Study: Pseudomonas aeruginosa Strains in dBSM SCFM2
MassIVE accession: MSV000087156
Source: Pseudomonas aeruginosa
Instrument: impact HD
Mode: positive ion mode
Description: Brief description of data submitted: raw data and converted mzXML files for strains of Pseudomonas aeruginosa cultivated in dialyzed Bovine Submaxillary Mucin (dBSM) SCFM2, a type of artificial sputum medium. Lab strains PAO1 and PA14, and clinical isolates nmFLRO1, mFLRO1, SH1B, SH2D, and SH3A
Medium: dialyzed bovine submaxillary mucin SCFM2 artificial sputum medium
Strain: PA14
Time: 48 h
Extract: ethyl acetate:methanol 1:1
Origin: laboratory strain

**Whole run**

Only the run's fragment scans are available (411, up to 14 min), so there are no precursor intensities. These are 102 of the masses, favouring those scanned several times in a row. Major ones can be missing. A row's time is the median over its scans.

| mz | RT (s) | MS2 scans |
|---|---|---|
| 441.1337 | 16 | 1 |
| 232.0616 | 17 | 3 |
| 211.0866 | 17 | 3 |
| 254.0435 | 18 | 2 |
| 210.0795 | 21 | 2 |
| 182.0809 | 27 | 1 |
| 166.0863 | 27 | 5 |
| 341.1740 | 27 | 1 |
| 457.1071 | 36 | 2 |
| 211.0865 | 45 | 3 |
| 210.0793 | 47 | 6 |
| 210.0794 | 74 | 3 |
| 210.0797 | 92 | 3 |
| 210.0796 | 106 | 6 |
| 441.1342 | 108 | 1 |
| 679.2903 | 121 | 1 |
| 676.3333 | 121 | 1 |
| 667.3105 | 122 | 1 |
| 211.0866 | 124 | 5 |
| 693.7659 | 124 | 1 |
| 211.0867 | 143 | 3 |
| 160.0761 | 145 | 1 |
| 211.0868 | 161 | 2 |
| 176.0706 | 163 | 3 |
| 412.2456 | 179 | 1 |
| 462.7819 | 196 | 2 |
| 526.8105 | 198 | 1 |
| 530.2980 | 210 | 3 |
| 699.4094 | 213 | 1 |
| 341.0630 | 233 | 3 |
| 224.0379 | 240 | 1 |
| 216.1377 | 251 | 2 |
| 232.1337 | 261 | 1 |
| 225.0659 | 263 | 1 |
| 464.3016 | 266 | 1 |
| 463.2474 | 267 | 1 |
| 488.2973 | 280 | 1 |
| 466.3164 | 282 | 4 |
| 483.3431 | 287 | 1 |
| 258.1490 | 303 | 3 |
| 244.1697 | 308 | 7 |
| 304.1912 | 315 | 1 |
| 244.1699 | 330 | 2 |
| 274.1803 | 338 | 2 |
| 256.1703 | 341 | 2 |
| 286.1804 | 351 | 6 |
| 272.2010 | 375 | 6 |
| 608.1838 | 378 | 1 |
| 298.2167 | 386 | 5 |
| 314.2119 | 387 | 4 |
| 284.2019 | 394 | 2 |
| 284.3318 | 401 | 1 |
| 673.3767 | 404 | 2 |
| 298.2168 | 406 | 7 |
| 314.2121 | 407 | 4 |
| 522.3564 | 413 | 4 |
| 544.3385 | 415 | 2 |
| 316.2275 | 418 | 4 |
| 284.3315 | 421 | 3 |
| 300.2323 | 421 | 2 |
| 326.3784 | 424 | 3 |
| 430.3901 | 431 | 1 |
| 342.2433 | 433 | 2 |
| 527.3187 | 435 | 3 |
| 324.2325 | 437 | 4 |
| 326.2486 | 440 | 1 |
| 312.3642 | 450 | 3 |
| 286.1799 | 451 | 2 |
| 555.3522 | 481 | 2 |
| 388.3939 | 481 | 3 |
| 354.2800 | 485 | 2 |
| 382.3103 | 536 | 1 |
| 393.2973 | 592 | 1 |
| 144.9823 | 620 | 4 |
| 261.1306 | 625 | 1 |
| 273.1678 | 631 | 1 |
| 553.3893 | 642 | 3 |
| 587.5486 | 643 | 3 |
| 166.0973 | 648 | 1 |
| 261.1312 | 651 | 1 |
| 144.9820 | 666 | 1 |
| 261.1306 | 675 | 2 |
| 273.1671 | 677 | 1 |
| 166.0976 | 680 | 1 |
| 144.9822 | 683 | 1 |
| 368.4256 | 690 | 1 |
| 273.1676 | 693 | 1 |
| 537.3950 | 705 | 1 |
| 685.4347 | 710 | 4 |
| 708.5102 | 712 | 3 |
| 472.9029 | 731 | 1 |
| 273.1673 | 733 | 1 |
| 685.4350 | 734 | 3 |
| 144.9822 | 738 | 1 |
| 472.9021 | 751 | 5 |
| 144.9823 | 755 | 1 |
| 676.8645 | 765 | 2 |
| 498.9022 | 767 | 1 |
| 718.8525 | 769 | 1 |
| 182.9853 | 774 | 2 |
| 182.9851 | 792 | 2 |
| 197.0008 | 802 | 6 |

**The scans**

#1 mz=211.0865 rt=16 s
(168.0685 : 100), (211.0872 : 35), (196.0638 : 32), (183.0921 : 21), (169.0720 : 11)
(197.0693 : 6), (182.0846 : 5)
[M+H]+, C13H10N2O, Cn1c2cccc(=O)c-2nc2ccccc21, Pyocyanin [level 2]. Belongs to Organoheterocyclic compounds / Diazanaphthalenes.
Peak formulas, by exact mass:
  m/z 211.0872 precursor
  m/z 196.0638 C12H8N2O+•
  m/z 183.0921 C12H11N2+
  m/z 168.0685 C11H8N2+•

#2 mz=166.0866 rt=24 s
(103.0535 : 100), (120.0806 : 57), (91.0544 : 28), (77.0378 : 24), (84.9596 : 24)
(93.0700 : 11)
Putatively Phenylalanine (C9H11NO2, [M+H]+): NC(Cc1ccccc1)C(=O)O. Compound class: Carboxylic acids and derivatives.
Peak formulas, by exact mass:
  m/z 120.0806 C8H10N+ phenylalanine immonium
  m/z 103.0535 C8H7+
  m/z 93.0700 C7H9+ from *Cc1ccccc1
  m/z 91.0544 C7H7+ benzyl/tropylium
  m/z 77.0378 C6H5+ phenyl

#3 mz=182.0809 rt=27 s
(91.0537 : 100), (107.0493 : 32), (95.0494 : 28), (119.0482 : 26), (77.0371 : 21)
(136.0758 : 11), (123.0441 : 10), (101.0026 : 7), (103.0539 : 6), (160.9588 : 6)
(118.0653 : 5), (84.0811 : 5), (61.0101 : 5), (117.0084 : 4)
[M+H]+, C9H11NO3, NC(Cc1ccc(O)cc1)C(=O)O, Tyrosine [level 2]. (Organic acids and derivatives > Carboxylic acids and derivatives).
Peak formulas, by exact mass:
  m/z 136.0758 C8H10NO+ tyrosine immonium
  m/z 123.0441 C7H7O2+
  m/z 119.0482 C8H7O+
  m/z 118.0653 C8H8N+
  m/z 107.0493 C7H7O+ hydroxybenzyl
  m/z 103.0539 C8H7+
  m/z 95.0494 C6H7O+ from *c1ccc(O)cc1
  m/z 91.0537 C7H7+ benzyl/tropylium

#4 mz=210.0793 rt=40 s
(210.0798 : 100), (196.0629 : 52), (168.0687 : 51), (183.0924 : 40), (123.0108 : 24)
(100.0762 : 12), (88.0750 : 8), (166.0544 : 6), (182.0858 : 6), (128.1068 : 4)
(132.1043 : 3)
3[N-Morpholino]propane sulfonic acid, O=S(=O)(O)CCCN1CCOCC1; C7H15NO4S, [M+H]+. No standard was run. Class: Oxazinanes.
Peak formulas, by exact mass:
  m/z 210.0798 precursor
  m/z 196.0629 C6H14NO4S+
  m/z 168.0687 C5H14NO3S+
  m/z 128.1068 C7H14NO+ from *CCCN1CCOCC1
  m/z 123.0108 C3H7O3S+
  m/z 100.0762 C5H10NO+ methylene-morpholinium
  m/z 88.0750 C4H10NO+ from *N1CCOCC1
Structure candidates for C7H15NO4S [M+H]+, most likely first:
  3[N-Morpholino]propane sulfonic acid, O=S(=O)(O)CCCN1CCOCC1, p=0.98
  something else, p=0.02

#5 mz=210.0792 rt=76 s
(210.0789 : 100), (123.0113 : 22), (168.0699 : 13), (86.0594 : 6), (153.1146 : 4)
Likely 3[N-Morpholino]propane sulfonic acid, O=S(=O)(O)CCCN1CCOCC1 (C7H15NO4S, [M+H]+).
Peak formulas, by exact mass:
  m/z 210.0789 precursor
  m/z 123.0113 C3H7O3S+
  m/z 86.0594 C4H8NO+ from *N1CCOCC1
Structure candidates for C7H15NO4S [M+H]+, most likely first:
  3[N-Morpholino]propane sulfonic acid, O=S(=O)(O)CCCN1CCOCC1, p=0.87
  something else, p=0.13

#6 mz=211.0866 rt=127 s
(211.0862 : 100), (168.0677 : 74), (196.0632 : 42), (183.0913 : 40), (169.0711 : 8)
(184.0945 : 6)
Neutral formula C13H10N2O ([M+H]+); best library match Pyocyanin, SMILES Cn1c2cccc(=O)c-2nc2ccccc21. (Diazanaphthalenes).
Peak formulas, by exact mass:
  m/z 211.0862 precursor
  m/z 196.0632 C12H8N2O+•
  m/z 183.0913 C12H11N2+
  m/z 168.0677 C11H8N2+•

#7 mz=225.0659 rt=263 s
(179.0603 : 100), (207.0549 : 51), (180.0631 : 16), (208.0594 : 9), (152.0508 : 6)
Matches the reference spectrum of phenazine-1-carboxylic acid. Formula C13H8N2O2, ion [M+H]+, structure O=C(O)c1cccc2nc3ccccc3nc12. Belongs to Organoheterocyclic compounds / Diazanaphthalenes.
Peak formulas, by exact mass:
  m/z 207.0549 C13H7N2O+
  m/z 179.0603 C12H7N2+

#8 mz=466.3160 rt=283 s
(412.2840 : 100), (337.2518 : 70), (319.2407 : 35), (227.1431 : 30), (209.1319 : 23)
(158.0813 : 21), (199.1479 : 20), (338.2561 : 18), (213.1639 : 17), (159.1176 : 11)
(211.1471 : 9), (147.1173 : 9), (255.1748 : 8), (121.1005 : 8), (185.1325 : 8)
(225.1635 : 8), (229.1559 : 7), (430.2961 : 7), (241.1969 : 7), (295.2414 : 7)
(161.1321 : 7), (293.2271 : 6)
glycocholic acid, C26H43NO6, [M+H]+, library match (level 2). SMILES CC(CCC(=O)NCC(=O)O)C1CCC2C3C(O)CC4CC(O)CCC4(C)C3CC(O)C12C. (Steroids and steroid derivatives).
Peak formulas, by exact mass:
  m/z 430.2961 C26H40NO4+
  m/z 412.2840 C26H38NO3+
  m/z 337.2518 C24H33O+
  m/z 319.2407 C24H31+
  m/z 255.1748 C18H23O+
  m/z 227.1431 C16H19O+
  m/z 225.1635 C17H21+
  m/z 213.1639 C16H21+
  m/z 211.1471 C16H19+
  m/z 209.1319 C16H17+
  m/z 199.1479 C15H19+
  m/z 185.1325 C14H17+
  m/z 161.1321 C12H17+
  m/z 159.1176 C12H15+
  m/z 158.0813 C7H12NO3+ from *C(C)CCC(=O)NCC(=O)O
  m/z 147.1173 C11H15+
  m/z 121.1005 C9H13+

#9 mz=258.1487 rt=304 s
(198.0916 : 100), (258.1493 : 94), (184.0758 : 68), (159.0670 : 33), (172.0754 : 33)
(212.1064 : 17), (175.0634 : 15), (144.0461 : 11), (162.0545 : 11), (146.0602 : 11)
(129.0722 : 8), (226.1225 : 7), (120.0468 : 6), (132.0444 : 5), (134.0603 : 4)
C16H20NO2+ fits the precursor's mass; [M+H]+ of C16H19NO2. Structure not assigned.
Peak formulas, by exact mass:
  m/z 258.1493 precursor
  m/z 226.1225 C15H16NO+
  m/z 212.1064 C14H14NO+
  m/z 198.0916 C13H12NO+
  m/z 184.0758 C12H10NO+
  m/z 175.0634 C10H9NO2+•
  m/z 172.0754 C11H10NO+
  m/z 162.0545 C9H8NO2+
  m/z 159.0670 C10H9NO+•
  m/z 146.0602 C9H8NO+
  m/z 134.0603 C8H8NO+
  m/z 132.0444 C8H6NO+

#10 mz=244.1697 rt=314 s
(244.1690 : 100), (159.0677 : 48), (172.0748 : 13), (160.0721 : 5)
HHQ, CCCCCCCc1cc(=O)c2ccccc2[nH]1; C16H21NO, [M+H]+. No standard was run. Class: Quinolines and derivatives.
Peak formulas, by exact mass:
  m/z 244.1690 precursor
  m/z 172.0748 C11H10NO+ from *CCc1cc(=O)c2ccccc2[nH]1
  m/z 159.0677 C10H9NO+•
Structure candidates for C16H21NO [M+H]+, most likely first:
  HHQ, CCCCCCCc1cc(=O)c2ccccc2[nH]1, p=1.00
  something else, p=0.00

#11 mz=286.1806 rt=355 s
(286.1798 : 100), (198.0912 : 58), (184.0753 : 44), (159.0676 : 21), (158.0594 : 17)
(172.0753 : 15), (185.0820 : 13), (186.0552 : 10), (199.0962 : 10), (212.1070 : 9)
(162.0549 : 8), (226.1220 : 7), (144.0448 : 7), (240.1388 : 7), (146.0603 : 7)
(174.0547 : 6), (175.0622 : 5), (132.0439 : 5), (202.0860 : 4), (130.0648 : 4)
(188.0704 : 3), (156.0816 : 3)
[M+H]+ of C18H23NO2; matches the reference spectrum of CCCCCC=CCc1c(C)c(O)c2ccccc2[n+]1[O-].
Peak formulas, by exact mass:
  m/z 286.1798 precursor
  m/z 240.1388 C16H18NO+
  m/z 226.1220 C15H16NO+
  m/z 212.1070 C14H14NO+
  m/z 202.0860 C12H12NO2+
  m/z 198.0912 C13H12NO+
  m/z 188.0704 C11H10NO2+ from *Cc1c(C)c(O)c2ccccc2[n+]1[O-]
  m/z 186.0552 C11H8NO2+
  m/z 184.0753 C12H10NO+
  m/z 174.0547 C10H8NO2+ from *c1c(C)c(O)c2ccccc2[n+]1[O-]
  m/z 172.0753 C11H10NO+
  m/z 162.0549 C9H8NO2+
  m/z 159.0676 C10H9NO+•
  m/z 158.0594 C10H8NO+
  m/z 146.0603 C9H8NO+
  m/z 144.0448 C9H6NO+
  m/z 132.0439 C8H6NO+
  m/z 130.0648 C9H8N+

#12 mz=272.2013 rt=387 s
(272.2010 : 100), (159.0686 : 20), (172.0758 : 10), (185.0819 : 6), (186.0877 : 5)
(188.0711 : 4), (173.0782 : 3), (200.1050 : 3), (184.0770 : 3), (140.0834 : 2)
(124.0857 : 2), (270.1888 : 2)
Likely formula C18H25NO ([M+H]+, ion C18H26NO+). Class: Quinolines and derivatives. A better scan would help confirm this.
Peak formulas, by exact mass:
  m/z 272.2010 precursor
  m/z 172.0758 C11H10NO+
  m/z 159.0686 C10H9NO+•
Structure candidates for C18H25NO [M+H]+, most likely first:
  2-Nonylquinolin-4(1h)-One, CCCCCCCCCc1cc(=O)c2ccccc2[nH]1, p=0.36
  something else, p=0.64

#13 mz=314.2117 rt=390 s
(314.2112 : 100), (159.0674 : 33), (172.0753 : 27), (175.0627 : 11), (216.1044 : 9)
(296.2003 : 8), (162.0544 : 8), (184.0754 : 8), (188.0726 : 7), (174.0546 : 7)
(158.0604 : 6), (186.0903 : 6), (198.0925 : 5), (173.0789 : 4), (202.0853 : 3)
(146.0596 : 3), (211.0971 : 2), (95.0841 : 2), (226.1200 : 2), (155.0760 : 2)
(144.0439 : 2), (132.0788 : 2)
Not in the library, but it fragments like a known compound (CCCCCC=CCc1c(C)c(O)c2ccccc2[n+]1[O-]) offset by +28.0313 = +C2H4. Ion C20H28NO2+, neutral C20H27NO2. Treat the relationship as a lead only.
Peak formulas, by exact mass:
  m/z 314.2112 precursor
  m/z 296.2003 C20H26NO+
  m/z 202.0853 C12H12NO2+
  m/z 186.0903 C12H12NO+
  m/z 184.0754 C12H10NO+
  m/z 175.0627 C10H9NO2+•
  m/z 174.0546 C10H8NO2+
  m/z 172.0753 C11H10NO+
  m/z 162.0544 C9H8NO2+
  m/z 159.0674 C10H9NO+•
  m/z 158.0604 C10H8NO+
  m/z 146.0596 C9H8NO+
  m/z 144.0439 C9H6NO+

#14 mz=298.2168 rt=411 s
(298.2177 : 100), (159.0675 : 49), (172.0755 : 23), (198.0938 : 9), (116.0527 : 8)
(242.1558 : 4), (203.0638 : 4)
Likely formula C20H27NO ([M+H]+, ion C20H28NO+). Class: Quinolines and derivatives.
Peak formulas, by exact mass:
  m/z 298.2177 precursor
  m/z 172.0755 C11H10NO+
  m/z 159.0675 C10H9NO+•
Structure candidates for C20H27NO [M+H]+, most likely first:
  2-[(Z)-undec-4-enyl]-1H-quinolin-4-one, CCCCCCC=CCCCc1cc(=O)c2ccccc2[nH]1, p=0.19
  something else, p=0.81

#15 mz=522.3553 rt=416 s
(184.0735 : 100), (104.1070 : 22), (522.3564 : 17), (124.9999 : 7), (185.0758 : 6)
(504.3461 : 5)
lysophosphatidylcholine; LPC 18:1; C26H52NO7P; [M+H]+.
Peak formulas, by exact mass:
  m/z 522.3564 precursor
  m/z 184.0735 C5H15NO4P+
  m/z 124.9999 C2H6O4P+
  m/z 104.1070 C5H14NO+

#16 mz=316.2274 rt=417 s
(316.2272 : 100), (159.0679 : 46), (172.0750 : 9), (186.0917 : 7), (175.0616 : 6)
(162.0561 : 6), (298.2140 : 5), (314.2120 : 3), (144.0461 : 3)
Likely formula C20H29NO2 ([M+H]+, ion C20H30NO2+). Class: Quinolines and derivatives.
Peak formulas, by exact mass:
  m/z 316.2272 precursor
  m/z 186.0917 C12H12NO+
  m/z 175.0616 C10H9NO2+•
  m/z 172.0750 C11H10NO+
  m/z 159.0679 C10H9NO+•
Structure candidates for C20H29NO2 [M+H]+, most likely first:
  CCCCCCCCCCCc1cc(O)c2ccccc2[n+]1[O-] (in silico), p=0.13
  something else, p=0.87

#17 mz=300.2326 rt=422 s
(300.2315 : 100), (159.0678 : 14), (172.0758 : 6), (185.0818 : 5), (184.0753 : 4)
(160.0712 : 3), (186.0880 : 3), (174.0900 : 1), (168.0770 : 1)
Tentatively 2-Undecyl-4(1H)-quinolinone, CCCCCCCCCCCc1cc(=O)c2ccccc2[nH]1 or a related isomer (C20H29NO, [M+H]+). Class: Quinolines and derivatives.
Peak formulas, by exact mass:
  m/z 300.2315 precursor
  m/z 172.0758 C11H10NO+
  m/z 159.0678 C10H9NO+•

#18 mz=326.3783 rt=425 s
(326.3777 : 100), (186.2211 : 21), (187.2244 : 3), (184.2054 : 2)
[M]+ of C22H48N: Didecyl-dimethylammonium, CCCCCCCCCC[N+](C)(C)CCCCCCCCCC, or an isomer much like it. Class: Organonitrogen compounds.
Peak formulas, by exact mass:
  m/z 326.3777 precursor
  m/z 186.2211 C12H28N+
  m/z 184.2054 C12H26N+

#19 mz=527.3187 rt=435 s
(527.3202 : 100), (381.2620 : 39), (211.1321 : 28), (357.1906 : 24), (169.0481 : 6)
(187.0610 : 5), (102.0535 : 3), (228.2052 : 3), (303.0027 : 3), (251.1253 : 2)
[M+Na]+ of C26H48O9; probably Rha-C10-C10, CCCCCCCC(CC(=O)O)OC(=O)CC(CCCCCCC)OC1OC(C)C(O)C(O)C1O or a near isomer. Class: Fatty Acyls.
Peak formulas, by exact mass:
  m/z 527.3202 precursor
  m/z 357.1906 C18H29O7+
  m/z 251.1253 C12H20NaO4+
  m/z 211.1321 C12H19O3+

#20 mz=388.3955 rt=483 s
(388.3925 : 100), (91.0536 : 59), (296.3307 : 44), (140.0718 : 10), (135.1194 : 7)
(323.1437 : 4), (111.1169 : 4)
[M]+ of C27H50N: N-Benzyldimethylstearyl ammonium, CCCCCCCCCCCCCCCCCC[N+](C)(C)Cc1ccccc1, or an isomer much like it. Class: Benzene and substituted derivatives.
Peak formulas, by exact mass:
  m/z 388.3925 precursor
  m/z 296.3307 C20H42N+
  m/z 111.1169 C8H15+
  m/z 91.0536 C7H7+

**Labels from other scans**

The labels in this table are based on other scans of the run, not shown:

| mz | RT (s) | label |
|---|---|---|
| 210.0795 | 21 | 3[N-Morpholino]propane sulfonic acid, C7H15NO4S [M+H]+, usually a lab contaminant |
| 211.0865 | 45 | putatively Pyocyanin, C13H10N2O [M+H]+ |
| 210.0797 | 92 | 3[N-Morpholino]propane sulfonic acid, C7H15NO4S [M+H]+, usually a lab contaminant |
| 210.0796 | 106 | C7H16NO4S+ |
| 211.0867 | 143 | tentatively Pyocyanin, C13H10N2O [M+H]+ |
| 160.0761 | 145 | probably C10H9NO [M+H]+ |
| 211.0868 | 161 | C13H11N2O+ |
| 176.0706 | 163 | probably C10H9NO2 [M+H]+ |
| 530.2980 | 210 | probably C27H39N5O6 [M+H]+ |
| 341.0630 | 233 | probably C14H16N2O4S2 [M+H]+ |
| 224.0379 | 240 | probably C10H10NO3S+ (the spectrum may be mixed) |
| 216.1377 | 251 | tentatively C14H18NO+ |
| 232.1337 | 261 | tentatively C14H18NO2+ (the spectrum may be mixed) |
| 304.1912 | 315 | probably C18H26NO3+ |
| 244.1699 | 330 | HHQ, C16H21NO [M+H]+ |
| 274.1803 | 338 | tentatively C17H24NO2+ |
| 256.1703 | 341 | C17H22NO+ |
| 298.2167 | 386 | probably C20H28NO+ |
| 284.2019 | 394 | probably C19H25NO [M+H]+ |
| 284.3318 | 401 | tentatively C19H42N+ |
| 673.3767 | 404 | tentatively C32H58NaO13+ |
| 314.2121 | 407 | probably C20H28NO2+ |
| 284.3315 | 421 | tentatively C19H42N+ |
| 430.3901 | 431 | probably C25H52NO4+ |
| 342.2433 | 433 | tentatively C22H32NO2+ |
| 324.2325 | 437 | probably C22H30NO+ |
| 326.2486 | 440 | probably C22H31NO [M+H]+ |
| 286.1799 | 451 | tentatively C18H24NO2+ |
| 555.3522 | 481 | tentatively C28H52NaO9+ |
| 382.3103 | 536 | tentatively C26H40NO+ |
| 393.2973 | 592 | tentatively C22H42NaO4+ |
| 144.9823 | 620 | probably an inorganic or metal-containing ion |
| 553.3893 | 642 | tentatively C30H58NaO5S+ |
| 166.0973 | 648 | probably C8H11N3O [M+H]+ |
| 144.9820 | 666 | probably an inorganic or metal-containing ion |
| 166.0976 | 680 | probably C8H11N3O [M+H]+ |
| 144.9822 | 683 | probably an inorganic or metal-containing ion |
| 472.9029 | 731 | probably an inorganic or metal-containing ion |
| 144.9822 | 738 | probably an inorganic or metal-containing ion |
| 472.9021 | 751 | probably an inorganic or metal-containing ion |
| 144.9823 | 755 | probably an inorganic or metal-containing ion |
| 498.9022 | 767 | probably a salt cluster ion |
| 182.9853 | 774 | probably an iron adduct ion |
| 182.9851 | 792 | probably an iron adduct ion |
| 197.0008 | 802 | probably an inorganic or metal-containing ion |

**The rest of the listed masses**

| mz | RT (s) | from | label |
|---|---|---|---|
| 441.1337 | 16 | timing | probably [2M+Na]+ of the molecule that gives 210.0795 (3[N-Morpholino]propane sulfonic acid), usually a lab contaminant |
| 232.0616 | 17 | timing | probably [M+Na]+ of the molecule that gives 210.0795 (3[N-Morpholino]propane sulfonic acid), usually a lab contaminant |
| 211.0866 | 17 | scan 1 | putatively Pyocyanin, C13H10N2O [M+H]+ |
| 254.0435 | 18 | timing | probably [M+2Na-H]+ of the molecule that gives 210.0795 (3[N-Morpholino]propane sulfonic acid), usually a lab contaminant |
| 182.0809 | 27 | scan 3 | putatively Tyrosine, C9H11NO3 [M+H]+ |
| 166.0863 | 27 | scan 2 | putatively Phenylalanine, C9H11NO2 [M+H]+ |
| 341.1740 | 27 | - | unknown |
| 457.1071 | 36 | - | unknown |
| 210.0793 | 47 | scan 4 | 3[N-Morpholino]propane sulfonic acid, C7H15NO4S [M+H]+, usually a lab contaminant |
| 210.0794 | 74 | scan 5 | likely 3[N-Morpholino]propane sulfonic acid, C7H15NO4S [M+H]+, usually a lab contaminant |
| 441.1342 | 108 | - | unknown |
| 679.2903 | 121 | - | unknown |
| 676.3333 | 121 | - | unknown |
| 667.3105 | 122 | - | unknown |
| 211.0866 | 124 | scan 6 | putatively Pyocyanin, C13H10N2O [M+H]+ |
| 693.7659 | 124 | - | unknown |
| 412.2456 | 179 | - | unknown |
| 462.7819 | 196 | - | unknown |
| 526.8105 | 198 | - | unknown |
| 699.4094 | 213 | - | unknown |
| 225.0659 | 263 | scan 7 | putatively phenazine-1-carboxylic acid, C13H8N2O2 [M+H]+ |
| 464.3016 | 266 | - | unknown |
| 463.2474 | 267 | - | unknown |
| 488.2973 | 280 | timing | probably [M+Na]+ of the molecule that gives 466.3164 (putatively glycocholic acid) |
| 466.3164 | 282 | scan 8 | putatively glycocholic acid, C26H43NO6 [M+H]+ |
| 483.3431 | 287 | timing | probably [M+NH4]+ of the molecule that gives 466.3164 (putatively glycocholic acid) |
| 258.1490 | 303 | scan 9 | probably C16H19NO2 [M+H]+ |
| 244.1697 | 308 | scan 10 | HHQ, C16H21NO [M+H]+ |
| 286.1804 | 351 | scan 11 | putatively CCCCCC=CCc1c(C)c(O)c2ccccc2[n+]1[O-], C18H23NO2 [M+H]+ |
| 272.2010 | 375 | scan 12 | probably C18H25NO [M+H]+ |
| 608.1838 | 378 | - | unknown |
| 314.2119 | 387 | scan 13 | C20H28NO2+ |
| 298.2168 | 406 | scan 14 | probably C20H27NO [M+H]+ |
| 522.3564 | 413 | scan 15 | LPC 18:1, C26H52NO7P [M+H]+ |
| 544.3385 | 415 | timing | probably [M+Na]+ of the molecule that gives 522.3564 (LPC 18:1) |
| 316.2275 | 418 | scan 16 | probably C20H29NO2 [M+H]+ |
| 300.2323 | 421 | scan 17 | tentatively 2-Undecyl-4(1H)-quinolinone or an isomer, C20H29NO [M+H]+ |
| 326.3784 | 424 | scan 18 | Didecyl-dimethylammonium or an isomer, C22H48N [M]+, usually a lab contaminant |
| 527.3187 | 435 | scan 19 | likely Rha-C10-C10 or an isomer, C26H48O9 [M+Na]+ |
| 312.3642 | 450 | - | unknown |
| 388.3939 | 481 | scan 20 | N-Benzyldimethylstearyl ammonium or an isomer, C27H50N [M]+, usually a lab contaminant |
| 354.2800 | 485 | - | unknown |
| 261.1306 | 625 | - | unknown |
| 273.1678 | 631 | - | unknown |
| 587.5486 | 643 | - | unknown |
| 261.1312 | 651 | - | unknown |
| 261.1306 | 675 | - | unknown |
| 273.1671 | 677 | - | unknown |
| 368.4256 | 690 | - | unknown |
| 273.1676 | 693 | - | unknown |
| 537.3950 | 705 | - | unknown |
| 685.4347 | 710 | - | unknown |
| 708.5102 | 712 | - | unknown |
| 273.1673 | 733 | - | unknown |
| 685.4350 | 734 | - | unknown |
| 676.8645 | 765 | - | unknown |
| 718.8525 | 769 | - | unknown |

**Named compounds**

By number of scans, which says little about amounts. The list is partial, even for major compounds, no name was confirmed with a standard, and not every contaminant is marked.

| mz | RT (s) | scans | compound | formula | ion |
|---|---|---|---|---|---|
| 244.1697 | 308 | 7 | HHQ | C16H21NO | [M+H]+ |
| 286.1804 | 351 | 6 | putatively CCCCCC=CCc1c(C)c(O)c2ccccc2[n+]1[O-] | C18H23NO2 | [M+H]+ |
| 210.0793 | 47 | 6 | 3[N-Morpholino]propane sulfonic acid, usually a lab contaminant | C7H15NO4S | [M+H]+ |
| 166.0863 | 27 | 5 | putatively Phenylalanine | C9H11NO2 | [M+H]+ |
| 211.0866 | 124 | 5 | putatively Pyocyanin | C13H10N2O | [M+H]+ |
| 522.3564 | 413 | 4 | LPC 18:1 | C26H52NO7P | [M+H]+ |
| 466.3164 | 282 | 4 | putatively glycocholic acid | C26H43NO6 | [M+H]+ |
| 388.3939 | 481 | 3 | N-Benzyldimethylstearyl ammonium or an isomer, usually a lab contaminant | C27H50N | [M]+ |
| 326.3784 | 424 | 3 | Didecyl-dimethylammonium or an isomer, usually a lab contaminant | C22H48N | [M]+ |
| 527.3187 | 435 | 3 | likely Rha-C10-C10 or an isomer | C26H48O9 | [M+Na]+ |
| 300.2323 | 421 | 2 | tentatively 2-Undecyl-4(1H)-quinolinone or an isomer | C20H29NO | [M+H]+ |
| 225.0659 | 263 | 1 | putatively phenazine-1-carboxylic acid | C13H8N2O2 | [M+H]+ |
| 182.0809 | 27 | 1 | putatively Tyrosine | C9H11NO3 | [M+H]+ |